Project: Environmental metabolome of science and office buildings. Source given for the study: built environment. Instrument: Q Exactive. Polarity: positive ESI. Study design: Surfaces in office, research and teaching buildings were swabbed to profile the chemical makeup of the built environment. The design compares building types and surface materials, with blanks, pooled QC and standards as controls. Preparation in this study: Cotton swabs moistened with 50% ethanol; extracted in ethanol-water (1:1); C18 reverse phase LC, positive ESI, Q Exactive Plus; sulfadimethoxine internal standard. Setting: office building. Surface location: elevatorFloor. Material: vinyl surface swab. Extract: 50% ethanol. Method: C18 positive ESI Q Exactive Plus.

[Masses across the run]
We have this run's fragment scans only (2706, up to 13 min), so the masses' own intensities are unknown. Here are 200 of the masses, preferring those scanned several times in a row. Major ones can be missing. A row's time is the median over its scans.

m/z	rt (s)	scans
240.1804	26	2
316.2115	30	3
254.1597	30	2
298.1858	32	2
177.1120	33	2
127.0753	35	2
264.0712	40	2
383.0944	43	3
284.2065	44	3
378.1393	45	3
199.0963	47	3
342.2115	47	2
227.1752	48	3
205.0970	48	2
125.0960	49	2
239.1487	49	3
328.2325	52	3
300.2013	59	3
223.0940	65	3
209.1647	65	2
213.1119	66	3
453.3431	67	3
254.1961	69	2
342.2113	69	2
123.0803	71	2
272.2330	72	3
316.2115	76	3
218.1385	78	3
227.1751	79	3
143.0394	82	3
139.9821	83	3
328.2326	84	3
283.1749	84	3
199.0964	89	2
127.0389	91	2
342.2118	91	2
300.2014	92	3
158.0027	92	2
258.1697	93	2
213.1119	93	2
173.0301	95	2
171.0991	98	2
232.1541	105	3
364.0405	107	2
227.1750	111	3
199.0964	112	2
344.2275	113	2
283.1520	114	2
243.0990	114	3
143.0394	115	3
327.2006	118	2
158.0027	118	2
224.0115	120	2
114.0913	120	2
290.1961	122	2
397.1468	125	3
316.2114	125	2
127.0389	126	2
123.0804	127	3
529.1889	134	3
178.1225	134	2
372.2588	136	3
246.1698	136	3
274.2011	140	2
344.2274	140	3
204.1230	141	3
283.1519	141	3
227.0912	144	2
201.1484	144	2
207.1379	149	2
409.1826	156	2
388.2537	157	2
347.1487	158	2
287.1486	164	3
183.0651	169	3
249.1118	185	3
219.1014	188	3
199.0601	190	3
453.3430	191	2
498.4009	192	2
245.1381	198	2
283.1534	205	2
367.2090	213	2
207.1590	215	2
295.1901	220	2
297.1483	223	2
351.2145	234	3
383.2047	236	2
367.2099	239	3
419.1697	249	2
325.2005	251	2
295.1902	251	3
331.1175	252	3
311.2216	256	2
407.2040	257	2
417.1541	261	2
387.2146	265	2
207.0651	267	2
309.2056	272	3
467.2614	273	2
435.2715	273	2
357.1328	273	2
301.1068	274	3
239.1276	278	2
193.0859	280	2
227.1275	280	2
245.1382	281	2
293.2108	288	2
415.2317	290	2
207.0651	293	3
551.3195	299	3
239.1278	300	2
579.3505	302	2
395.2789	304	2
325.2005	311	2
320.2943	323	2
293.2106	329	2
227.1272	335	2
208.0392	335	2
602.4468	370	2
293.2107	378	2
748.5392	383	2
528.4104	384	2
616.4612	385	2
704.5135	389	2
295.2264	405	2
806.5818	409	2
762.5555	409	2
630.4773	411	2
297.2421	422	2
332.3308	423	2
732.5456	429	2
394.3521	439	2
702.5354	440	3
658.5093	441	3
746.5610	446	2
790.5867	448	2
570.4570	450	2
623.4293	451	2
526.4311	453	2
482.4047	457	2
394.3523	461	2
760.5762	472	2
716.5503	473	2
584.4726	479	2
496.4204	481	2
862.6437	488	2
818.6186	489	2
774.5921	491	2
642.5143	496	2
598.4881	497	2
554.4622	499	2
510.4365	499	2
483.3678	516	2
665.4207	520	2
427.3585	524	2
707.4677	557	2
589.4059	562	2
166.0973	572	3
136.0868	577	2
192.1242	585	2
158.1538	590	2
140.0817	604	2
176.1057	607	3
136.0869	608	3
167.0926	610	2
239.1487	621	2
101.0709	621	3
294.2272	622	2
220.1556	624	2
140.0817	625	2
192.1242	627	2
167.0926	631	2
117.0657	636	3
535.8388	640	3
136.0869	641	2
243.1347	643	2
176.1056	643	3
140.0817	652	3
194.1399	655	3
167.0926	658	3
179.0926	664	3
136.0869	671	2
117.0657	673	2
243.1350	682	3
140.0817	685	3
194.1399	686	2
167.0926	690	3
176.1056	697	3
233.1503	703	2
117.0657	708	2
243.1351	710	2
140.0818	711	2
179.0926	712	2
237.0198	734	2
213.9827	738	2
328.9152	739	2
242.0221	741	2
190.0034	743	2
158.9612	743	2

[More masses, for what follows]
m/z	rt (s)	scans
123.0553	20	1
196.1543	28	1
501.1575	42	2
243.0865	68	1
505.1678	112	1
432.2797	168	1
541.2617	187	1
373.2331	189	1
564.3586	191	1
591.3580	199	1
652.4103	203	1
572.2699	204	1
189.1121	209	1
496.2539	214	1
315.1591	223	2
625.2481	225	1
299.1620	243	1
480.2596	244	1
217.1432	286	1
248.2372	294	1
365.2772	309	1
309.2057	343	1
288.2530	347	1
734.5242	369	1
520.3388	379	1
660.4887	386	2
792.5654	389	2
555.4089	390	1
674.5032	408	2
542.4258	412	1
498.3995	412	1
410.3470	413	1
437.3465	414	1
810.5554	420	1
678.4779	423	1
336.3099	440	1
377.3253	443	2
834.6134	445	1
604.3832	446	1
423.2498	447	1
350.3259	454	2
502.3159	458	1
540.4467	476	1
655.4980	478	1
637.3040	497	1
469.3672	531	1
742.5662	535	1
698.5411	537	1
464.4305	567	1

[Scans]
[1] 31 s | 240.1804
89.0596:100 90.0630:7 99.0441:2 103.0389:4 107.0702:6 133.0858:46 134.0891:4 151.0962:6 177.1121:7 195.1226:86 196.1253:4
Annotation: [M+NH4]+ of C10H22O5, probably 3,6,9,12-Tetraoxatetradecan-1-ol, CCOCCOCCOCCOCCO. Estimated probability 0.73. Likely class: Organooxygen compounds.
Assigned peaks: m/z 89.0596 C4H9O2+ | m/z 103.0389 C4H7O3+ | m/z 107.0702 C4H11O3+ (piece *OCCOCCO) | m/z 151.0962 C6H15O4+ (piece *OCCOCCOCCO) | m/z 177.1121 C8H17O4+ | m/z 195.1226 C8H19O5+ (C2H7N lost)
Candidates for C10H22O5 [M+NH4]+, with the chance of each: 3,6,9,12-Tetraoxatetradecan-1-ol, CCOCCOCCOCCOCCO (0.73) | other (0.27)

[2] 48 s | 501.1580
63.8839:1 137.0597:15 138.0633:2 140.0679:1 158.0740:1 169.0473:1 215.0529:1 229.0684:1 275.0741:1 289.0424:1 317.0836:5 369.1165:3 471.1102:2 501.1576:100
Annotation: [M+Na]+ of C20H30O13; a weak lead is Kelampayoside A, COc1cc(OC2OC(COC3OCC(O)(CO)C3O)C(O)C(O)C2O)cc(OC)c1OC or something close to it. Estimated probability 0.61.
Assigned peaks: m/z 137.0597 C8H9O2+ | m/z 169.0473 C6H10NaO4+ | m/z 215.0529 C7H12NaO6+ | m/z 229.0684 C8H14NaO6+ | m/z 275.0741 C9H16NaO8+ | m/z 317.0836 C11H18NaO9+ (C9H12O4 lost) | m/z 471.1102 C18H24NaO13+ (C2H6 lost) | m/z 501.1576 precursor
Candidates for C20H30O13 [M+Na]+, with the chance of each: Kelampayoside A, COc1cc(OC2OC(COC3OCC(O)(CO)C3O)C(O)C(O)C2O)cc(OC)c1OC (0.10) | COc1cc(OC2OC(COC3OCC(O)C(O)C3O)C(O)C(O)C2O)cc(OC)c1OC (0.05) | other (0.85)

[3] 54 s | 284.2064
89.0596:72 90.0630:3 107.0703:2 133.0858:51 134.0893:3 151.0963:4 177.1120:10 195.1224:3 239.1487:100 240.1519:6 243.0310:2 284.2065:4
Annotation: Tentatively 3,6,9,12,15-Pentaoxaheptadecan-1-ol, CCOCCOCCOCCOCCOCCO (C12H26O6, [M+NH4]+). Estimated probability 0.55. Likely class: Organooxygen compounds.
Assigned peaks: m/z 89.0596 C4H9O2+ | m/z 133.0858 C6H13O3+ | m/z 151.0963 C6H15O4+ (C6H15NO2 lost) | m/z 239.1487 C10H23O6+ (C2H7N lost) | m/z 284.2065 precursor
Candidates for C12H26O6 [M+NH4]+, with the chance of each: 3,6,9,12,15-Pentaoxaheptadecan-1-ol, CCOCCOCCOCCOCCOCCO (0.55) | other (0.45)

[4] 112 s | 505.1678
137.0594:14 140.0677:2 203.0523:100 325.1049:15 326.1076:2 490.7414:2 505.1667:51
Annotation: [M+Na]+ of C23H30O11; a weak lead is Hovetrichoside A, COc1cc(C(CO)C(OC2OC(CO)C(O)C(O)C2O)c2ccc(O)c(OC)c2)ccc1O or something close to it. Estimated probability 0.61. Likely class: Stilbenes.
Assigned peaks: m/z 137.0594 C8H9O2+ | m/z 203.0523 C6H12NaO6+ | m/z 325.1049 C17H18NaO5+ (C6H12O6 lost) | m/z 505.1667 precursor

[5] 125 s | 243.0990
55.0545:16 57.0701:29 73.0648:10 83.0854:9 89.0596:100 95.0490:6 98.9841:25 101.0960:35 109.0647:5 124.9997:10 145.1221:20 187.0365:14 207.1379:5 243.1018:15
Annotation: [M+H]+ of C8H19O6P, probably 2-(2-butoxyethoxy)ethyl dihydrogen phosphate, CCCCOCCOCCOP(=O)(O)O. Estimated probability 0.72. Likely class: Organic phosphoric acids and derivatives.
Assigned peaks: m/z 55.0545 C4H7+ | m/z 57.0701 C4H9+ (piece *CCCC) | m/z 73.0648 C4H9O+ (piece *OCCCC) | m/z 83.0854 C6H11+ | m/z 89.0596 C4H9O2+ (C4H11O4P lost) | m/z 95.0490 C6H7O+ | m/z 98.9841 H4O4P+ (C8H16O2 lost) | m/z 101.0960 C6H13O+ (piece *CCOCCCC) | m/z 109.0647 C7H9O+ | m/z 124.9997 C2H6O4P+ (C6H14O2 lost) | m/z 145.1221 C8H17O2+ (piece *CCOCCOCCCC) | m/z 187.0365 C4H12O6P+ (piece *OCCOCCOP(=O)(O)O) | m/z 243.1018 precursor
Candidates for C8H19O6P [M+H]+, with the chance of each: 2-(2-butoxyethoxy)ethyl dihydrogen phosphate, CCCCOCCOCCOP(=O)(O)O (0.72) | other (0.28)

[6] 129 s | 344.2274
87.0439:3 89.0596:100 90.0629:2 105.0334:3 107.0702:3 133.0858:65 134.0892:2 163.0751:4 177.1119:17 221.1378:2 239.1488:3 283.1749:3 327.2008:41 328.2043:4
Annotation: C14H30O8, seen as [M+NH4]+; assigned to heptaethylene glycol, OCCOCCOCCOCCOCCOCCOCCO. Estimated probability 0.96. Likely class: Organooxygen compounds.
Assigned peaks: m/z 89.0596 C4H9O2+ (piece *CCOCCO) | m/z 133.0858 C6H13O3+ (piece *CCOCCOCCO) | m/z 177.1119 C8H17O4+ (piece *CCOCCOCCOCCO) | m/z 327.2008 C14H31O8+ (NH3 lost)
Candidates for C14H30O8 [M+NH4]+, with the chance of each: heptaethylene glycol, OCCOCCOCCOCCOCCOCCOCCO (0.96) | other (0.04)

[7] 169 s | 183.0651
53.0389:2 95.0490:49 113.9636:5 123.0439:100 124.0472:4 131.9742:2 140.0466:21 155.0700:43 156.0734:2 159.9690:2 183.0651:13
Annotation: Level 2: Syringaldehyde | C9H10O4 | [M+H]+ | COc1cc(C=O)cc(OC)c1O. Compound class: Phenols.
Assigned peaks: m/z 53.0389 C4H5+ (C5H6O4 lost) | m/z 95.0490 C6H7O+ (C3H4O3 lost) | m/z 123.0439 C7H7O2+ (C2H4O2 lost) | m/z 140.0466 C7H8O3+• | m/z 155.0700 C8H11O3+ (CO lost) | m/z 183.0651 precursor

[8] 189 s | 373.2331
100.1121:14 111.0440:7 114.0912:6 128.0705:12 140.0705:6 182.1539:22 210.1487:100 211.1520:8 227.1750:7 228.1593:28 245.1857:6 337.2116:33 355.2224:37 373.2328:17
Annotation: [M+H]+ of C18H32N2O6, probably O=C(O)CCCCC(=O)NCCCCCCNC(=O)CCCCC(=O)O. Estimated probability 0.75.
Assigned peaks: m/z 100.1121 C6H14N+ | m/z 111.0440 C6H7O2+ | m/z 114.0912 C6H12NO+ | m/z 128.0705 C6H10NO2+ | m/z 140.0705 C7H10NO2+ | m/z 182.1539 C11H20NO+ (C7H13NO5 lost) | m/z 210.1487 C12H20NO2+ (C6H13NO4 lost) | m/z 227.1750 C12H23N2O2+ (C6H10O4 lost) | m/z 228.1593 C12H22NO3+ (piece *CCCCCCNC(=O)CCCCC(=O)O) | m/z 245.1857 C12H25N2O3+ (piece *NCCCCCCNC(=O)CCCCC(=O)O) | m/z 337.2116 C18H29N2O4+ (2 H2O lost) | m/z 355.2224 C18H31N2O5+ (H2O lost) | m/z 373.2328 precursor
Candidates for C18H32N2O6 [M+H]+, with the chance of each: O=C(O)CCCCC(=O)NCCCCCCNC(=O)CCCCC(=O)O (0.75) | other (0.25)

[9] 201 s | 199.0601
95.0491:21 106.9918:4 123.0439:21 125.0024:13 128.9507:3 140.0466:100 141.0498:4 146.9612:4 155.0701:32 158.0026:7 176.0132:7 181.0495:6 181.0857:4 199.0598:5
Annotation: C9H10O5, [M+H]+: Syringic acid or an isomer (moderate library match). COc1cc(C(=O)O)cc(OC)c1O. Belongs to Benzene and substituted derivatives.
Assigned peaks: m/z 95.0491 C6H7O+ (C3H4O4 lost) | m/z 123.0439 C7H7O2+ (C2H4O3 lost) | m/z 140.0466 C7H8O3+• | m/z 155.0701 C8H11O3+ (CO2 lost) | m/z 181.0495 C9H9O4+ (H2O lost) | m/z 199.0598 precursor

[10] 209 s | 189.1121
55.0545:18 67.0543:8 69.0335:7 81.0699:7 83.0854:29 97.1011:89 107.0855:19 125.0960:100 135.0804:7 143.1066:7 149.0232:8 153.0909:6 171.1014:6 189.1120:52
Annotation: Putatively Azelaic acid (C9H16O4, [M+H]+): O=C(O)CCCCCCCC(=O)O In shorthand, FA 9:1;O2. (Fatty Acyls).
Assigned peaks: m/z 55.0545 C4H7+ (C5H10O4 lost) | m/z 67.0543 C5H7+ (C4H10O4 lost) | m/z 69.0335 C4H5O+ (C5H12O3 lost) | m/z 81.0699 C6H9+ (C3H8O4 lost) | m/z 83.0854 C6H11+ (C3H6O4 lost) | m/z 97.1011 C7H13+ (C2H4O4 lost) | m/z 107.0855 C8H11+ | m/z 125.0960 C8H13O+ (CH2O2 + H2O lost) | m/z 135.0804 C9H11O+ (3 H2O lost) | m/z 143.1066 C8H15O2+ (CH2O2 lost) | m/z 153.0909 C9H13O2+ (2 H2O lost) | m/z 171.1014 C9H15O3+ (H2O lost) | m/z 189.1120 precursor

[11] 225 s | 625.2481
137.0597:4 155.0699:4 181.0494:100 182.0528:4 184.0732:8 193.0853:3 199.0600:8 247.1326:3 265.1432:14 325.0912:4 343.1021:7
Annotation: [M+H]+ of C30H40O14; a weak lead is COc1cc(C(=O)OCC2OC(OC3CC4(C)COC(C)(C3)C4(O)C=CC(C)=CC(=O)O)C(O)C(O)C2O)cc(OC)c1O or something close to it. Estimated probability 0.64. Likely class: Tannins.
Assigned peaks: m/z 181.0494 C9H9O4+ | m/z 199.0600 C9H11O5+ | m/z 265.1432 C15H21O4+ | m/z 343.1021 C15H19O9+

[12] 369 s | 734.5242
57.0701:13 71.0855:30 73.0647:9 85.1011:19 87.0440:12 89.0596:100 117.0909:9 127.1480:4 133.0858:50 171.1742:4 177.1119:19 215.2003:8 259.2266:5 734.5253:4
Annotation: [M+NH4]+ of C35H72O14; a weak lead is CCCCCCCCCOCCOCCOCCOCCOCCOCCOCCOCCOCCOCCOCCOCCOCCO or something close to it. Estimated probability 0.52. Likely class: Organooxygen compounds.
Assigned peaks: m/z 57.0701 C4H9+ | m/z 71.0855 C5H11+ | m/z 73.0647 C4H9O+ | m/z 85.1011 C6H13+ | m/z 87.0440 C4H7O2+ | m/z 89.0596 C4H9O2+ | m/z 117.0909 C6H13O2+ | m/z 127.1480 C9H19+ | m/z 133.0858 C6H13O3+ | m/z 171.1742 C11H23O+ | m/z 177.1119 C8H17O4+ | m/z 215.2003 C13H27O2+ | m/z 259.2266 C15H31O3+ | m/z 734.5253 precursor
Candidates for C35H72O14 [M+NH4]+, with the chance of each: CCCCCCCCCOCCOCCOCCOCCOCCOCCOCCOCCOCCOCCOCCOCCOCCO (0.40) | other (0.60)

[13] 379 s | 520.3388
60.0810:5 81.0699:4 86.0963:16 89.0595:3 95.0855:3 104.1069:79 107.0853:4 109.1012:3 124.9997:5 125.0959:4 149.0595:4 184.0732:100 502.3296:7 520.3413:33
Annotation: Fragments are those of a lysophosphatidylcholine. Mass fits LPC 18:2, C26H50NO7P, as [M+H]+.
Assigned peaks: m/z 60.0810 C3H10N+ | m/z 86.0963 C5H12N+ | m/z 104.1069 C5H14NO+ | m/z 124.9997 C2H6O4P+ | m/z 149.0595 C9H9O2+ | m/z 184.0732 C5H15NO4P+ | m/z 502.3296 C26H49NO6P+ (H2O lost) | m/z 520.3413 precursor

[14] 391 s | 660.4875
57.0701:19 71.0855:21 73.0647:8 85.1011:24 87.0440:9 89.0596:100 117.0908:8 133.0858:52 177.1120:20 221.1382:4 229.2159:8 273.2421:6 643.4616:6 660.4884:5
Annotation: [M+NH4]+ of C32H66O12; a weak lead is CCCCCCCCCCOCCOCCOCCOCCOCCOCCOCCOCCOCCOCCOCCO or something close to it. Estimated probability 0.61. Likely class: Organooxygen compounds.
Assigned peaks: m/z 57.0701 C4H9+ | m/z 71.0855 C5H11+ | m/z 73.0647 C4H9O+ | m/z 85.1011 C6H13+ | m/z 87.0440 C4H7O2+ | m/z 89.0596 C4H9O2+ | m/z 117.0908 C6H13O2+ | m/z 133.0858 C6H13O3+ | m/z 177.1120 C8H17O4+ | m/z 221.1382 C10H21O5+ | m/z 229.2159 C14H29O2+ | m/z 273.2421 C16H33O3+ | m/z 643.4616 C32H67O12+ (NH3 lost) | m/z 660.4884 precursor

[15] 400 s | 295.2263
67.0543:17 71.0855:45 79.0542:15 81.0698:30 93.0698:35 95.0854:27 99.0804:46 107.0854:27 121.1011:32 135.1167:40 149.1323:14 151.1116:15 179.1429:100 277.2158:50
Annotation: Lipid FA 18:3;O (C18H30O3, [M+H]+), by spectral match. The places of the oxygens and of any double bond are not determined. (fatty acid).
Assigned peaks: m/z 67.0543 C5H7+ | m/z 71.0855 C5H11+ | m/z 79.0542 C6H7+ | m/z 81.0698 C6H9+ | m/z 93.0698 C7H9+ | m/z 95.0854 C7H11+ | m/z 99.0804 C6H11O+ (C12H20O2 lost) | m/z 107.0854 C8H11+ (C10H20O3 lost) | m/z 121.1011 C9H13+ (C9H18O3 lost) | m/z 135.1167 C10H15+ (C8H16O3 lost) | m/z 149.1323 C11H17+ (C7H14O3 lost) | m/z 151.1116 C10H15O+ (C8H16O2 lost) | m/z 179.1429 C12H19O+ (C6H12O2 lost) | m/z 277.2158 C18H29O2+ (H2O lost)

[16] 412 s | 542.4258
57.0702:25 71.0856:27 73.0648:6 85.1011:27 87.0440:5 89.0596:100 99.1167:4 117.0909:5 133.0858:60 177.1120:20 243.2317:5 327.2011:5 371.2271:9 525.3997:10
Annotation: [M+NH4]+ of C27H56O9; a weak lead is CCCCCCCCCCCOCCOCCOCCOCCOCCOCCOCCOCCO or something close to it. Estimated probability 0.60. Likely class: Organooxygen compounds.
Assigned peaks: m/z 57.0702 C4H9+ | m/z 71.0856 C5H11+ | m/z 73.0648 C4H9O+ | m/z 85.1011 C6H13+ | m/z 87.0440 C4H7O2+ | m/z 89.0596 C4H9O2+ | m/z 99.1167 C7H15+ | m/z 117.0909 C6H13O2+ | m/z 133.0858 C6H13O3+ | m/z 177.1120 C8H17O4+ | m/z 243.2317 C15H31O2+ | m/z 327.2011 C14H31O8+ | m/z 371.2271 C16H35O9+ (C11H25N lost) | m/z 525.3997 C27H57O9+ (NH3 lost)

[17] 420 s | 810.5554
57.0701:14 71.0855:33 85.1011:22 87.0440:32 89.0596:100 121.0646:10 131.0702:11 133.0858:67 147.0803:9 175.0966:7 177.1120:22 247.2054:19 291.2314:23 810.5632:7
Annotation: [M+NH4]+ of C41H76O14; a weak lead is CCCCCCCCCc1ccc(OCCOCCOCCOCCOCCOCCOCCOCCOCCOCCOCCOCCOCCO)cc1 or something close to it. Estimated probability 0.52.
Assigned peaks: m/z 57.0701 C4H9+ | m/z 71.0855 C5H11+ | m/z 85.1011 C6H13+ | m/z 87.0440 C4H7O2+ | m/z 89.0596 C4H9O2+ | m/z 121.0646 C8H9O+ | m/z 131.0702 C6H11O3+ | m/z 133.0858 C6H13O3+ | m/z 147.0803 C10H11O+ | m/z 175.0966 C8H15O4+ | m/z 177.1120 C8H17O4+ | m/z 247.2054 C17H27O+ | m/z 291.2314 C19H31O2+ | m/z 810.5632 precursor
Candidates for C41H76O14 [M+NH4]+, with the chance of each: CCCCCCCCCc1ccc(OCCOCCOCCOCCOCCOCCOCCOCCOCCOCCOCCOCCOCCO)cc1 (0.23) | CCCCCCC(C)(C)c1ccc(OCCOCCOCCOCCOCCOCCOCCOCCOCCOCCOCCOCCOCCO)cc1 (0.05) | CCC(C)CCC(CC)c1ccc(OCCOCCOCCOCCOCCOCCOCCOCCOCCOCCOCCOCCOCCO)cc1 (0.05) | CCCCCC(C)(CC)c1ccc(OCCOCCOCCOCCOCCOCCOCCOCCOCCOCCOCCOCCOCCO)cc1 (0.03) | other (0.64)

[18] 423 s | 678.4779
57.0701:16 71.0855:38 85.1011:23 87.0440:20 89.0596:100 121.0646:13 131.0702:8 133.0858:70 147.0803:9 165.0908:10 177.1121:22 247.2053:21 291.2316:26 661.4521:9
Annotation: [M+NH4]+ of C35H64O11; a weak lead is CCCCCCCCCc1ccc(OCCOCCOCCOCCOCCOCCOCCOCCOCCOCCO)cc1 or something close to it. Estimated probability 0.52.
Assigned peaks: m/z 57.0701 C4H9+ | m/z 71.0855 C5H11+ | m/z 85.1011 C6H13+ | m/z 87.0440 C4H7O2+ | m/z 89.0596 C4H9O2+ | m/z 121.0646 C8H9O+ | m/z 131.0702 C6H11O3+ | m/z 133.0858 C6H13O3+ | m/z 147.0803 C10H11O+ | m/z 165.0908 C10H13O2+ | m/z 177.1121 C8H17O4+ | m/z 247.2053 C17H27O+ | m/z 291.2316 C19H31O2+ | m/z 661.4521 C35H65O11+ (NH3 lost)
Candidates for C35H64O11 [M+NH4]+, with the chance of each: CCCCCCCCCc1ccc(OCCOCCOCCOCCOCCOCCOCCOCCOCCOCCO)cc1 (0.18) | CCCCCCC(C)(C)c1ccc(OCCOCCOCCOCCOCCOCCOCCOCCOCCOCCO)cc1 (0.14) | CC(C)CC(C)CC(C)c1ccc(OCCOCCOCCOCCOCCOCCOCCOCCOCCOCCO)cc1 (0.06) | other (0.62)

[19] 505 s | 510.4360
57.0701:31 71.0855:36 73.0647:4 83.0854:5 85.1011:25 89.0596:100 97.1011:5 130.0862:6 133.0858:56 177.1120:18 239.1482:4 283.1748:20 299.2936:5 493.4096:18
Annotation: [M+NH4]+ of C27H56O7; a weak lead is CCCCCCCCCCCCCCCOCCOCCOCCOCCOCCOCCO or something close to it. Estimated probability 0.63. Likely class: Organooxygen compounds.
Assigned peaks: m/z 57.0701 C4H9+ | m/z 71.0855 C5H11+ | m/z 73.0647 C4H9O+ | m/z 83.0854 C6H11+ | m/z 85.1011 C6H13+ | m/z 97.1011 C7H13+ | m/z 283.1748 C12H27O7+ | m/z 493.4096 C27H57O7+ (NH3 lost)

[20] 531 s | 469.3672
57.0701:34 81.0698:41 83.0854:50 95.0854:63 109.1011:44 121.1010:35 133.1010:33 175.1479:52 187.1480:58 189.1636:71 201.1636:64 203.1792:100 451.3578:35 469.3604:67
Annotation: [M+H]+ of C31H48O3. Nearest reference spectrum methyl betulonate, C(=C)(C)C1CCC2(C(=O)OC)CCC3(C)C(CCC4C5(C)CCC(=O)C(C)(C)C5CCC43C)C12; the fit is partial, so an isomer is as likely. Compound class: Lipids and lipid-like molecules > Prenol lipids.
Assigned peaks: m/z 81.0698 C6H9+ | m/z 83.0854 C6H11+ | m/z 95.0854 C7H11+ | m/z 109.1011 C8H13+ | m/z 121.1010 C9H13+ | m/z 133.1010 C10H13+ | m/z 175.1479 C13H19+ | m/z 187.1480 C14H19+ | m/z 189.1636 C14H21+ | m/z 201.1636 C15H21+ | m/z 203.1792 C15H23+ | m/z 451.3578 C31H47O2+ (H2O lost)

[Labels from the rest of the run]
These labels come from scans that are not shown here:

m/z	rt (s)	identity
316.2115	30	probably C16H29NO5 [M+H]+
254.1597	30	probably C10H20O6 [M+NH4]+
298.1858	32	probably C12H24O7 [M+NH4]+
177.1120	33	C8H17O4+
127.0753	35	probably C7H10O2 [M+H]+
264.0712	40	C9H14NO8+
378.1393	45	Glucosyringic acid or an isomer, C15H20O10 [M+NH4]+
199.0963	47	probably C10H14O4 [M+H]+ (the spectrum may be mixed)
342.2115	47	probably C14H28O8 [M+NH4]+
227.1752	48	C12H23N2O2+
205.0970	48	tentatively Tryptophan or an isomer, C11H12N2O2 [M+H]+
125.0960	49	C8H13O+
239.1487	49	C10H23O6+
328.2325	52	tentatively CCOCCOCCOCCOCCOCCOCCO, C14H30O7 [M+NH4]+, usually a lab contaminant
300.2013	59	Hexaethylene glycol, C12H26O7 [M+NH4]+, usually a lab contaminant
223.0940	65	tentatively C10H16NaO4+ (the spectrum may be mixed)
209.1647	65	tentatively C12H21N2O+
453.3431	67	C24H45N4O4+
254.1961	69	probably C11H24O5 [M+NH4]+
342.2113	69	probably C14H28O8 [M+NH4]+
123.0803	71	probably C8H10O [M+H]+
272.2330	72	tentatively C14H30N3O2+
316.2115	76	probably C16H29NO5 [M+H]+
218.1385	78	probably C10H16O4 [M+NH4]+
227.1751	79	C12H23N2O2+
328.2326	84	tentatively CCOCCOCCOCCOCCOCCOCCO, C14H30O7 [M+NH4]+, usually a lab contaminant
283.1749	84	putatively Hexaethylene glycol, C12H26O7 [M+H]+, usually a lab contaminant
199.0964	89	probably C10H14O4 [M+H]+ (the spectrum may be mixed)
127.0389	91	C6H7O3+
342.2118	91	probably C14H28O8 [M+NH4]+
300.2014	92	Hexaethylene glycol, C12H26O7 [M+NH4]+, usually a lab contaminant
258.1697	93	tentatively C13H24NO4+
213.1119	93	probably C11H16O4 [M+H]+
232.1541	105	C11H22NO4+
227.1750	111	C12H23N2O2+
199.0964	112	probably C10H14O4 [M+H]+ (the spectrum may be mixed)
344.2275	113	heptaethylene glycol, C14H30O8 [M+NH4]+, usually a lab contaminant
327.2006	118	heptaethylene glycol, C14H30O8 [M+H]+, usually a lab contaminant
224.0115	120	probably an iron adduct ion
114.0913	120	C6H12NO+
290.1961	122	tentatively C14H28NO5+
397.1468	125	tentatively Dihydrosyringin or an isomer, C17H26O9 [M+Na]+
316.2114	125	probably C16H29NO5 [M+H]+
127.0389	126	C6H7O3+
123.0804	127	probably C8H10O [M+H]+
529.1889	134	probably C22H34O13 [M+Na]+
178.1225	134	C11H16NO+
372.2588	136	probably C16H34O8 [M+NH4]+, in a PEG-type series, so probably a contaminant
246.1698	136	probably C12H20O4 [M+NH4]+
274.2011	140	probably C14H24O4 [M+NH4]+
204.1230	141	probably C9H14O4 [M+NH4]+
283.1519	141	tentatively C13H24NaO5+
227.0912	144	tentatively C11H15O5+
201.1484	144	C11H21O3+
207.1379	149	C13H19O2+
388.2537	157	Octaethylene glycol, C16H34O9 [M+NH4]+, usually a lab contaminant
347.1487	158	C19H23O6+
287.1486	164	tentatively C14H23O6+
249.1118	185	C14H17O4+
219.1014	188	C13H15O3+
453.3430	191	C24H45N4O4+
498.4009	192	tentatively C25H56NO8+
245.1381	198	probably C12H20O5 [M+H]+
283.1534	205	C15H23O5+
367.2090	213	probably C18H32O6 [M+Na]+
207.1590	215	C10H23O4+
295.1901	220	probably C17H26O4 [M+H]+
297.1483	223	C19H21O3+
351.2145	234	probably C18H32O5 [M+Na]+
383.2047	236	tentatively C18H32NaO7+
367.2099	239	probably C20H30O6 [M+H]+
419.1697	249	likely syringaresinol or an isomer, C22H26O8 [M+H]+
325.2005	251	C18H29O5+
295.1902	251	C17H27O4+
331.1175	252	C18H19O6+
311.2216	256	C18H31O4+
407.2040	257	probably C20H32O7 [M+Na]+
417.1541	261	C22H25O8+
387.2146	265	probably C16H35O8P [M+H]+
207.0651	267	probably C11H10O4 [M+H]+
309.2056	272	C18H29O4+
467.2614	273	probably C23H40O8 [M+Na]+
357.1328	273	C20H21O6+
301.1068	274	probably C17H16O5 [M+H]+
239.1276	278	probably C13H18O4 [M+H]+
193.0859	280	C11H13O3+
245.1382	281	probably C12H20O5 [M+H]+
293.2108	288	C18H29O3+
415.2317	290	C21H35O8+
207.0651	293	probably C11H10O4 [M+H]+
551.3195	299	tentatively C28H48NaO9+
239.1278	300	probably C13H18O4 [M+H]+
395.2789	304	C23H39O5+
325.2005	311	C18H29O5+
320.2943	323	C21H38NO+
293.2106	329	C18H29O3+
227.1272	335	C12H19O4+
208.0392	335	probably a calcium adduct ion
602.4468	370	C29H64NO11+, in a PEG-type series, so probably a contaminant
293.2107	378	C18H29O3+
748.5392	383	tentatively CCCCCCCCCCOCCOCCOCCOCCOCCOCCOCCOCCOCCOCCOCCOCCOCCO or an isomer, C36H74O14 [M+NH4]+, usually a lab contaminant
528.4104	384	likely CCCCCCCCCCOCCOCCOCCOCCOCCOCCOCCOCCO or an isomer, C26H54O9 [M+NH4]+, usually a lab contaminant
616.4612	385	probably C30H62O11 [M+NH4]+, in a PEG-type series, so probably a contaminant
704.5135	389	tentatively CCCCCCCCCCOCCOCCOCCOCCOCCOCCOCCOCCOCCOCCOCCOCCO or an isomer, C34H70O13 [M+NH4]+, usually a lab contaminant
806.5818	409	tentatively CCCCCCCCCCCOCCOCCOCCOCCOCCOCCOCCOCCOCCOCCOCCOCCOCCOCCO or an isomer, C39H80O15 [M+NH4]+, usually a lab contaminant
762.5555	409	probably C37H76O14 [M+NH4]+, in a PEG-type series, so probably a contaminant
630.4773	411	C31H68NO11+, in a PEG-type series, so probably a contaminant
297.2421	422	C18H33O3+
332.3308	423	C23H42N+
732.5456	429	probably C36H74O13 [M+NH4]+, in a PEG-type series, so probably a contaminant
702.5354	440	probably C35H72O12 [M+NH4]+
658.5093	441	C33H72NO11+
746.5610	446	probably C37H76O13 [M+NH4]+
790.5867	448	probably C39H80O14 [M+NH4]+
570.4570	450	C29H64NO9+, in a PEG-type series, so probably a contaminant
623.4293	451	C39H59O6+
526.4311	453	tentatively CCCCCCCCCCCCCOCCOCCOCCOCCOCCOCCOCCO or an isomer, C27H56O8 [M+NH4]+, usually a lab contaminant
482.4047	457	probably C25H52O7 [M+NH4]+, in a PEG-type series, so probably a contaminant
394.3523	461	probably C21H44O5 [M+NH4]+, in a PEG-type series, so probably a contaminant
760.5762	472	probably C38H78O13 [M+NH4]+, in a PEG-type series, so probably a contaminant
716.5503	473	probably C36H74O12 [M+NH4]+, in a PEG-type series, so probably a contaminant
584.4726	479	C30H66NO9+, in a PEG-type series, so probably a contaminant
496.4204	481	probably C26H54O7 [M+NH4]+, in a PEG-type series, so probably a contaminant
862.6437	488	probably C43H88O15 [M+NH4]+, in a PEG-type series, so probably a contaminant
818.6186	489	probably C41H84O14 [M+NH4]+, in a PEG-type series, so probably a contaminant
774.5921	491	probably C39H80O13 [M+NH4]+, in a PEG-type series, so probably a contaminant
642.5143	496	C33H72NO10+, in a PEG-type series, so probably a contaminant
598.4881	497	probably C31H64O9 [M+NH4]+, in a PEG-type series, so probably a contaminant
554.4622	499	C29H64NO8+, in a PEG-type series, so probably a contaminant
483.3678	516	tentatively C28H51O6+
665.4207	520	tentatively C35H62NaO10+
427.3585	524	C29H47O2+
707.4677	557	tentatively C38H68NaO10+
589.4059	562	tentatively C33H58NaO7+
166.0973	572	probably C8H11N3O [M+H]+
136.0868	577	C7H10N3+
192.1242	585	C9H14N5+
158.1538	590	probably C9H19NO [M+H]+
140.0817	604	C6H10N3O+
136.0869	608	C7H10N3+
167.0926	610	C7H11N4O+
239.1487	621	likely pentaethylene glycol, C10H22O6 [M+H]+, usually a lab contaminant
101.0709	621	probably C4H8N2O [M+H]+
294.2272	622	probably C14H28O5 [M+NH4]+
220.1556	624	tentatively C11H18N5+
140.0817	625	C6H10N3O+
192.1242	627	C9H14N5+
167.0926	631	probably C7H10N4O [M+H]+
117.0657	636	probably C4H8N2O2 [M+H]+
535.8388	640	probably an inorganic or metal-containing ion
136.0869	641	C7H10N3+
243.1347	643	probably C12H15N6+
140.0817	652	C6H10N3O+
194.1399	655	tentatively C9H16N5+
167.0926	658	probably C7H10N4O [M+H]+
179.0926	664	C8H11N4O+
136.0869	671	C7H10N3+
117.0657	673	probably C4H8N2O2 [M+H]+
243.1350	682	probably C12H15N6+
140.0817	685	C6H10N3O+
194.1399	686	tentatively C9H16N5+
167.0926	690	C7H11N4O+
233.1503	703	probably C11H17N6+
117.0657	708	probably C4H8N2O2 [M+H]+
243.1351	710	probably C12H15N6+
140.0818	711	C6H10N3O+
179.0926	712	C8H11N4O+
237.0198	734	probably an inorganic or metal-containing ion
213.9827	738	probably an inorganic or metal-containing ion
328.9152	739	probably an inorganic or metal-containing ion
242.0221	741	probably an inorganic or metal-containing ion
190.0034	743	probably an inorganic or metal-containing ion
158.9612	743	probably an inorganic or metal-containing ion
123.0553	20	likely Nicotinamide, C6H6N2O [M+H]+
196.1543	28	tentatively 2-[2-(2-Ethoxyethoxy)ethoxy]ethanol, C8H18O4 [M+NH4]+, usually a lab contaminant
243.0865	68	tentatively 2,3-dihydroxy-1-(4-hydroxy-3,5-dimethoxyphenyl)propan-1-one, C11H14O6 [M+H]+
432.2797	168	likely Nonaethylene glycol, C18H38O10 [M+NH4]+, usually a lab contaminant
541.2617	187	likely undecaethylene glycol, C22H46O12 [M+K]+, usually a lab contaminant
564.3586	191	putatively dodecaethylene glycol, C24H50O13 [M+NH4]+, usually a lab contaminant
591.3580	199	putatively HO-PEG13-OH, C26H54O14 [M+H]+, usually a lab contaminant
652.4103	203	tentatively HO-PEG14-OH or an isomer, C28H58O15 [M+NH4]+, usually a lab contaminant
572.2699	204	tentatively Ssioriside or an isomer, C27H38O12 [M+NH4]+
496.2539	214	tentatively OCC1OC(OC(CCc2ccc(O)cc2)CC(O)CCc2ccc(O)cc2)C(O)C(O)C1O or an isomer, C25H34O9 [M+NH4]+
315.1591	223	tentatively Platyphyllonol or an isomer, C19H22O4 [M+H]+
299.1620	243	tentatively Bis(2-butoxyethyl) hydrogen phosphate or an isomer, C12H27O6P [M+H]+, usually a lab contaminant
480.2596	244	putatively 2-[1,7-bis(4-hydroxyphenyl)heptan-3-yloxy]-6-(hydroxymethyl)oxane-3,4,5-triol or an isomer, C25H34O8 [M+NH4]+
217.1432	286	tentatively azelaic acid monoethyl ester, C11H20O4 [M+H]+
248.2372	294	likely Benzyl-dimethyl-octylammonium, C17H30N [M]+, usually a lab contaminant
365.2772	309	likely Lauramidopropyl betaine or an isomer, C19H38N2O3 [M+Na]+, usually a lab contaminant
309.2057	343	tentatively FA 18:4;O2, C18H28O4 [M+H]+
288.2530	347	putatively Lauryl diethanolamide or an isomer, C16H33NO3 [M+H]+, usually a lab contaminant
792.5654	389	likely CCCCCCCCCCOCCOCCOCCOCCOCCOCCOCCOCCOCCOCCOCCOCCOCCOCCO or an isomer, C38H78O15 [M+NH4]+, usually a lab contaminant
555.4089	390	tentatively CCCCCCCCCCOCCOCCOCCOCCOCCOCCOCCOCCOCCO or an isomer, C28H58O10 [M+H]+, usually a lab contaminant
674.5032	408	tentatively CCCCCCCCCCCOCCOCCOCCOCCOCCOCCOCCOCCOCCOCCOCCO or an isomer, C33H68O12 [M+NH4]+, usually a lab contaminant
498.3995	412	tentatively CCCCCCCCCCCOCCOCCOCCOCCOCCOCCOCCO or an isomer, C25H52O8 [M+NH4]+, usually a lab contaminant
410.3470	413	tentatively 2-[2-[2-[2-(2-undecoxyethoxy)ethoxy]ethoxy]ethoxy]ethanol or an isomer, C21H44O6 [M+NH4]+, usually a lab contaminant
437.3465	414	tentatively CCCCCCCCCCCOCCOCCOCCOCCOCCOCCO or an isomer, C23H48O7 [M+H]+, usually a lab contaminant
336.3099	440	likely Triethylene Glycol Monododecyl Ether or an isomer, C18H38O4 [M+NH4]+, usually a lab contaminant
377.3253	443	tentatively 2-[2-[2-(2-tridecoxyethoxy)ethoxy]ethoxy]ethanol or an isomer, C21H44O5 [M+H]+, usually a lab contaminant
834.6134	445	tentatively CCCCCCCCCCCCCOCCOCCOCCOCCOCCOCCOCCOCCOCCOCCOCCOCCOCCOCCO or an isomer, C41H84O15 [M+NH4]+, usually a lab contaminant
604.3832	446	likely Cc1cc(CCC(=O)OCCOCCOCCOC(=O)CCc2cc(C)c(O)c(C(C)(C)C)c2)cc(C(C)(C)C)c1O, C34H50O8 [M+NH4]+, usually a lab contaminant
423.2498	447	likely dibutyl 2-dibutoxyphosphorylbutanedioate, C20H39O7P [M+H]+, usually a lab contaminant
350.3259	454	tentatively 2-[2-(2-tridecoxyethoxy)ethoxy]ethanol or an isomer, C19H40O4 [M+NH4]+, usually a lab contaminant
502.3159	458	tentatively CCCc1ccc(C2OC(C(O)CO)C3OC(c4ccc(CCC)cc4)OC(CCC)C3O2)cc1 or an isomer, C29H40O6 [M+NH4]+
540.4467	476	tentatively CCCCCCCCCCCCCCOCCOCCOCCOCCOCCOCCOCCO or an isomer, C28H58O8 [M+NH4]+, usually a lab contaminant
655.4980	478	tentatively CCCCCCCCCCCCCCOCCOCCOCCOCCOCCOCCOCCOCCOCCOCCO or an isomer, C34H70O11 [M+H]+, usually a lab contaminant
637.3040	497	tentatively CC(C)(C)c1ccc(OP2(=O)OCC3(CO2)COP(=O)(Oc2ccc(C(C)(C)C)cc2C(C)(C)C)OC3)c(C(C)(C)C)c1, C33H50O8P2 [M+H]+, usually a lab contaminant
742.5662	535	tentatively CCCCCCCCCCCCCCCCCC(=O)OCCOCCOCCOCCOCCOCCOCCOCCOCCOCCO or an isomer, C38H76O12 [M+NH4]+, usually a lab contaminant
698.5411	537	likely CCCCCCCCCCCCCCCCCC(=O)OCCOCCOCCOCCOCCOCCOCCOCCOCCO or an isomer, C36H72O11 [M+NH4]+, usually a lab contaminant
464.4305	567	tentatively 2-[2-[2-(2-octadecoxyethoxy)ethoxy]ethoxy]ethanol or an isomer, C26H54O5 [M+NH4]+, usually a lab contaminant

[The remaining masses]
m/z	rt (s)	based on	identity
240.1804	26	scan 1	likely 3,6,9,12-Tetraoxatetradecan-1-ol, C10H22O5 [M+NH4]+, usually a lab contaminant
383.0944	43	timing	probably [M+Na]+ of the molecule that gives 378.1393 (Glucosyringic acid or an isomer)
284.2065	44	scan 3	tentatively 3,6,9,12,15-Pentaoxaheptadecan-1-ol, C12H26O6 [M+NH4]+, usually a lab contaminant
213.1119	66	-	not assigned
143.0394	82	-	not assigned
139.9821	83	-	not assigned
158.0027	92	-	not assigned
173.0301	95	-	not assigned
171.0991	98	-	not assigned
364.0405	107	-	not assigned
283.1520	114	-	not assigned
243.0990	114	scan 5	likely 2-(2-butoxyethoxy)ethyl dihydrogen phosphate, C8H19O6P [M+H]+, usually a lab contaminant
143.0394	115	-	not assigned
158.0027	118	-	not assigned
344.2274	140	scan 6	heptaethylene glycol, C14H30O8 [M+NH4]+, usually a lab contaminant
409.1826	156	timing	probably [M+K]+ of the molecule that gives 388.2537 (Octaethylene glycol), usually a lab contaminant
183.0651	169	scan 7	putatively Syringaldehyde, C9H10O4 [M+H]+
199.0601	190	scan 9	tentatively Syringic acid or an isomer, C9H10O5 [M+H]+
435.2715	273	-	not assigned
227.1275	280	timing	probably [M+H-H2O]+ of the molecule that gives 245.1382 (C12H20O5)
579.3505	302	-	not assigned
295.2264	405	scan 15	putatively FA 18:3;O, C18H30O3 [M+H]+
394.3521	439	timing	probably [M+NH4]+ of the molecule that gives 377.3253 (C21H44O5), usually a lab contaminant
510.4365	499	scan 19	tentatively CCCCCCCCCCCCCCCOCCOCCOCCOCCOCCOCCO or an isomer, C27H56O7 [M+NH4]+, usually a lab contaminant
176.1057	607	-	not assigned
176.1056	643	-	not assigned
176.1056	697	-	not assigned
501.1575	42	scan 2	tentatively Kelampayoside A or an isomer, C20H30O13 [M+Na]+
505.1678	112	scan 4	tentatively Hovetrichoside A or an isomer, C23H30O11 [M+Na]+
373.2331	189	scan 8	likely O=C(O)CCCCC(=O)NCCCCCCNC(=O)CCCCC(=O)O, C18H32N2O6 [M+H]+, usually a lab contaminant
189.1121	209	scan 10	putatively Azelaic acid, C9H16O4 [M+H]+
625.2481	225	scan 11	tentatively COc1cc(C(=O)OCC2OC(OC3CC4(C)COC(C)(C3)C4(O)C=CC(C)=CC(=O)O)C(O)C(O)C2O)cc(OC)c1O or an isomer, C30H40O14 [M+H]+
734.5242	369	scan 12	tentatively CCCCCCCCCOCCOCCOCCOCCOCCOCCOCCOCCOCCOCCOCCOCCOCCO or an isomer, C35H72O14 [M+NH4]+, usually a lab contaminant
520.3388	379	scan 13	LPC 18:2, C26H50NO7P [M+H]+
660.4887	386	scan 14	tentatively CCCCCCCCCCOCCOCCOCCOCCOCCOCCOCCOCCOCCOCCOCCO or an isomer, C32H66O12 [M+NH4]+, usually a lab contaminant
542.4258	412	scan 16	tentatively CCCCCCCCCCCOCCOCCOCCOCCOCCOCCOCCOCCO or an isomer, C27H56O9 [M+NH4]+, usually a lab contaminant
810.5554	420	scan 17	tentatively CCCCCCCCCc1ccc(OCCOCCOCCOCCOCCOCCOCCOCCOCCOCCOCCOCCOCCO)cc1 or an isomer, C41H76O14 [M+NH4]+, usually a lab contaminant
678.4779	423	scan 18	tentatively CCCCCCCCCc1ccc(OCCOCCOCCOCCOCCOCCOCCOCCOCCOCCO)cc1 or an isomer, C35H64O11 [M+NH4]+, usually a lab contaminant
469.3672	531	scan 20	tentatively methyl betulonate or an isomer, C31H48O3 [M+H]+

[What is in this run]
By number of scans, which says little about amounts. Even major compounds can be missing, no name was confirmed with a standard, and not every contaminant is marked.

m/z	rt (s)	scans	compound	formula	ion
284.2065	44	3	tentatively 3,6,9,12,15-Pentaoxaheptadecan-1-ol, usually a lab contaminant	C12H26O6	[M+NH4]+
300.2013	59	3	Hexaethylene glycol, usually a lab contaminant	C12H26O7	[M+NH4]+
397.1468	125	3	tentatively Dihydrosyringin or an isomer	C17H26O9	[M+Na]+
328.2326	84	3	tentatively CCOCCOCCOCCOCCOCCOCCO, usually a lab contaminant	C14H30O7	[M+NH4]+
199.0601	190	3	tentatively Syringic acid or an isomer	C9H10O5	[M+H]+
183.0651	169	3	putatively Syringaldehyde	C9H10O4	[M+H]+
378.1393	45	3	Glucosyringic acid or an isomer	C15H20O10	[M+NH4]+
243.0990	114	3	likely 2-(2-butoxyethoxy)ethyl dihydrogen phosphate, usually a lab contaminant	C8H19O6P	[M+H]+
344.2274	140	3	heptaethylene glycol, usually a lab contaminant	C14H30O8	[M+NH4]+
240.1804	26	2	likely 3,6,9,12-Tetraoxatetradecan-1-ol, usually a lab contaminant	C10H22O5	[M+NH4]+
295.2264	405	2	putatively FA 18:3;O	C18H30O3	[M+H]+
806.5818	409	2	tentatively CCCCCCCCCCCOCCOCCOCCOCCOCCOCCOCCOCCOCCOCCOCCOCCOCCOCCO or an isomer, usually a lab contaminant	C39H80O15	[M+NH4]+
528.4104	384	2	likely CCCCCCCCCCOCCOCCOCCOCCOCCOCCOCCOCCO or an isomer, usually a lab contaminant	C26H54O9	[M+NH4]+
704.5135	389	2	tentatively CCCCCCCCCCOCCOCCOCCOCCOCCOCCOCCOCCOCCOCCOCCOCCO or an isomer, usually a lab contaminant	C34H70O13	[M+NH4]+
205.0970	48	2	tentatively Tryptophan or an isomer	C11H12N2O2	[M+H]+
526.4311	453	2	tentatively CCCCCCCCCCCCCOCCOCCOCCOCCOCCOCCOCCO or an isomer, usually a lab contaminant	C27H56O8	[M+NH4]+
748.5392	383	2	tentatively CCCCCCCCCCOCCOCCOCCOCCOCCOCCOCCOCCOCCOCCOCCOCCOCCO or an isomer, usually a lab contaminant	C36H74O14	[M+NH4]+
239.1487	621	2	likely pentaethylene glycol, usually a lab contaminant	C10H22O6	[M+H]+
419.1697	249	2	likely syringaresinol or an isomer	C22H26O8	[M+H]+
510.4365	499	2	tentatively CCCCCCCCCCCCCCCOCCOCCOCCOCCOCCOCCO or an isomer, usually a lab contaminant	C27H56O7	[M+NH4]+
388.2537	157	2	Octaethylene glycol, usually a lab contaminant	C16H34O9	[M+NH4]+
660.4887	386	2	tentatively CCCCCCCCCCOCCOCCOCCOCCOCCOCCOCCOCCOCCOCCOCCO or an isomer, usually a lab contaminant	C32H66O12	[M+NH4]+
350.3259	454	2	tentatively 2-[2-(2-tridecoxyethoxy)ethoxy]ethanol or an isomer, usually a lab contaminant	C19H40O4	[M+NH4]+
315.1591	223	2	tentatively Platyphyllonol or an isomer	C19H22O4	[M+H]+
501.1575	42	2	tentatively Kelampayoside A or an isomer	C20H30O13	[M+Na]+
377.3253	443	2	tentatively 2-[2-[2-(2-tridecoxyethoxy)ethoxy]ethoxy]ethanol or an isomer, usually a lab contaminant	C21H44O5	[M+H]+
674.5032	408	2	tentatively CCCCCCCCCCCOCCOCCOCCOCCOCCOCCOCCOCCOCCOCCOCCO or an isomer, usually a lab contaminant	C33H68O12	[M+NH4]+
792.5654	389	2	likely CCCCCCCCCCOCCOCCOCCOCCOCCOCCOCCOCCOCCOCCOCCOCCOCCOCCO or an isomer, usually a lab contaminant	C38H78O15	[M+NH4]+
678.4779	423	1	tentatively CCCCCCCCCc1ccc(OCCOCCOCCOCCOCCOCCOCCOCCOCCOCCO)cc1 or an isomer, usually a lab contaminant	C35H64O11	[M+NH4]+
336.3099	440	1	likely Triethylene Glycol Monododecyl Ether or an isomer, usually a lab contaminant	C18H38O4	[M+NH4]+
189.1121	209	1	putatively Azelaic acid	C9H16O4	[M+H]+
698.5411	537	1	likely CCCCCCCCCCCCCCCCCC(=O)OCCOCCOCCOCCOCCOCCOCCOCCOCCO or an isomer, usually a lab contaminant	C36H72O11	[M+NH4]+
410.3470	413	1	tentatively 2-[2-[2-[2-(2-undecoxyethoxy)ethoxy]ethoxy]ethoxy]ethanol or an isomer, usually a lab contaminant	C21H44O6	[M+NH4]+
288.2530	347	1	putatively Lauryl diethanolamide or an isomer, usually a lab contaminant	C16H33NO3	[M+H]+
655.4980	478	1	tentatively CCCCCCCCCCCCCCOCCOCCOCCOCCOCCOCCOCCOCCOCCOCCO or an isomer, usually a lab contaminant	C34H70O11	[M+H]+
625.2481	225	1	tentatively COc1cc(C(=O)OCC2OC(OC3CC4(C)COC(C)(C3)C4(O)C=CC(C)=CC(=O)O)C(O)C(O)C2O)cc(OC)c1O or an isomer	C30H40O14	[M+H]+
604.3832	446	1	likely Cc1cc(CCC(=O)OCCOCCOCCOC(=O)CCc2cc(C)c(O)c(C(C)(C)C)c2)cc(C(C)(C)C)c1O, usually a lab contaminant	C34H50O8	[M+NH4]+
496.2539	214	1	tentatively OCC1OC(OC(CCc2ccc(O)cc2)CC(O)CCc2ccc(O)cc2)C(O)C(O)C1O or an isomer	C25H34O9	[M+NH4]+
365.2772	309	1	likely Lauramidopropyl betaine or an isomer, usually a lab contaminant	C19H38N2O3	[M+Na]+
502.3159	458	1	tentatively CCCc1ccc(C2OC(C(O)CO)C3OC(c4ccc(CCC)cc4)OC(CCC)C3O2)cc1 or an isomer	C29H40O6	[M+NH4]+
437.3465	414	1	tentatively CCCCCCCCCCCOCCOCCOCCOCCOCCOCCO or an isomer, usually a lab contaminant	C23H48O7	[M+H]+
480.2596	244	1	putatively 2-[1,7-bis(4-hydroxyphenyl)heptan-3-yloxy]-6-(hydroxymethyl)oxane-3,4,5-triol or an isomer	C25H34O8	[M+NH4]+
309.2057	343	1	tentatively FA 18:4;O2	C18H28O4	[M+H]+
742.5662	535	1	tentatively CCCCCCCCCCCCCCCCCC(=O)OCCOCCOCCOCCOCCOCCOCCOCCOCCOCCO or an isomer, usually a lab contaminant	C38H76O12	[M+NH4]+
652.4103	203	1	tentatively HO-PEG14-OH or an isomer, usually a lab contaminant	C28H58O15	[M+NH4]+
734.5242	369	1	tentatively CCCCCCCCCOCCOCCOCCOCCOCCOCCOCCOCCOCCOCCOCCOCCOCCO or an isomer, usually a lab contaminant	C35H72O14	[M+NH4]+
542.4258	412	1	tentatively CCCCCCCCCCCOCCOCCOCCOCCOCCOCCOCCOCCO or an isomer, usually a lab contaminant	C27H56O9	[M+NH4]+
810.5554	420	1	tentatively CCCCCCCCCc1ccc(OCCOCCOCCOCCOCCOCCOCCOCCOCCOCCOCCOCCOCCO)cc1 or an isomer, usually a lab contaminant	C41H76O14	[M+NH4]+
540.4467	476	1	tentatively CCCCCCCCCCCCCCOCCOCCOCCOCCOCCOCCOCCO or an isomer, usually a lab contaminant	C28H58O8	[M+NH4]+
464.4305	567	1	tentatively 2-[2-[2-(2-octadecoxyethoxy)ethoxy]ethoxy]ethanol or an isomer, usually a lab contaminant	C26H54O5	[M+NH4]+
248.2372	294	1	likely Benzyl-dimethyl-octylammonium, usually a lab contaminant	C17H30N	[M]+
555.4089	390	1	tentatively CCCCCCCCCCOCCOCCOCCOCCOCCOCCOCCOCCOCCO or an isomer, usually a lab contaminant	C28H58O10	[M+H]+
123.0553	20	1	likely Nicotinamide	C6H6N2O	[M+H]+
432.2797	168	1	likely Nonaethylene glycol, usually a lab contaminant	C18H38O10	[M+NH4]+
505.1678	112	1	tentatively Hovetrichoside A or an isomer	C23H30O11	[M+Na]+
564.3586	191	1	putatively dodecaethylene glycol, usually a lab contaminant	C24H50O13	[M+NH4]+
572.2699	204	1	tentatively Ssioriside or an isomer	C27H38O12	[M+NH4]+
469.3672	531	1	tentatively methyl betulonate or an isomer	C31H48O3	[M+H]+
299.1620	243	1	tentatively Bis(2-butoxyethyl) hydrogen phosphate or an isomer, usually a lab contaminant	C12H27O6P	[M+H]+
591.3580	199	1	putatively HO-PEG13-OH, usually a lab contaminant	C26H54O14	[M+H]+
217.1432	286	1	tentatively azelaic acid monoethyl ester	C11H20O4	[M+H]+
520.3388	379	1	LPC 18:2	C26H50NO7P	[M+H]+
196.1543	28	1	tentatively 2-[2-(2-Ethoxyethoxy)ethoxy]ethanol, usually a lab contaminant	C8H18O4	[M+NH4]+
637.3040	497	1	tentatively CC(C)(C)c1ccc(OP2(=O)OCC3(CO2)COP(=O)(Oc2ccc(C(C)(C)C)cc2C(C)(C)C)OC3)c(C(C)(C)C)c1, usually a lab contaminant	C33H50O8P2	[M+H]+
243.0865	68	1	tentatively 2,3-dihydroxy-1-(4-hydroxy-3,5-dimethoxyphenyl)propan-1-one	C11H14O6	[M+H]+
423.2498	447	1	likely dibutyl 2-dibutoxyphosphorylbutanedioate, usually a lab contaminant	C20H39O7P	[M+H]+
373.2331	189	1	likely O=C(O)CCCCC(=O)NCCCCCCNC(=O)CCCCC(=O)O, usually a lab contaminant	C18H32N2O6	[M+H]+
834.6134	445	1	tentatively CCCCCCCCCCCCCOCCOCCOCCOCCOCCOCCOCCOCCOCCOCCOCCOCCOCCOCCO or an isomer, usually a lab contaminant	C41H84O15	[M+NH4]+
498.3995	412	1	tentatively CCCCCCCCCCCOCCOCCOCCOCCOCCOCCOCCO or an isomer, usually a lab contaminant	C25H52O8	[M+NH4]+
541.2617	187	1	likely undecaethylene glycol, usually a lab contaminant	C22H46O12	[M+K]+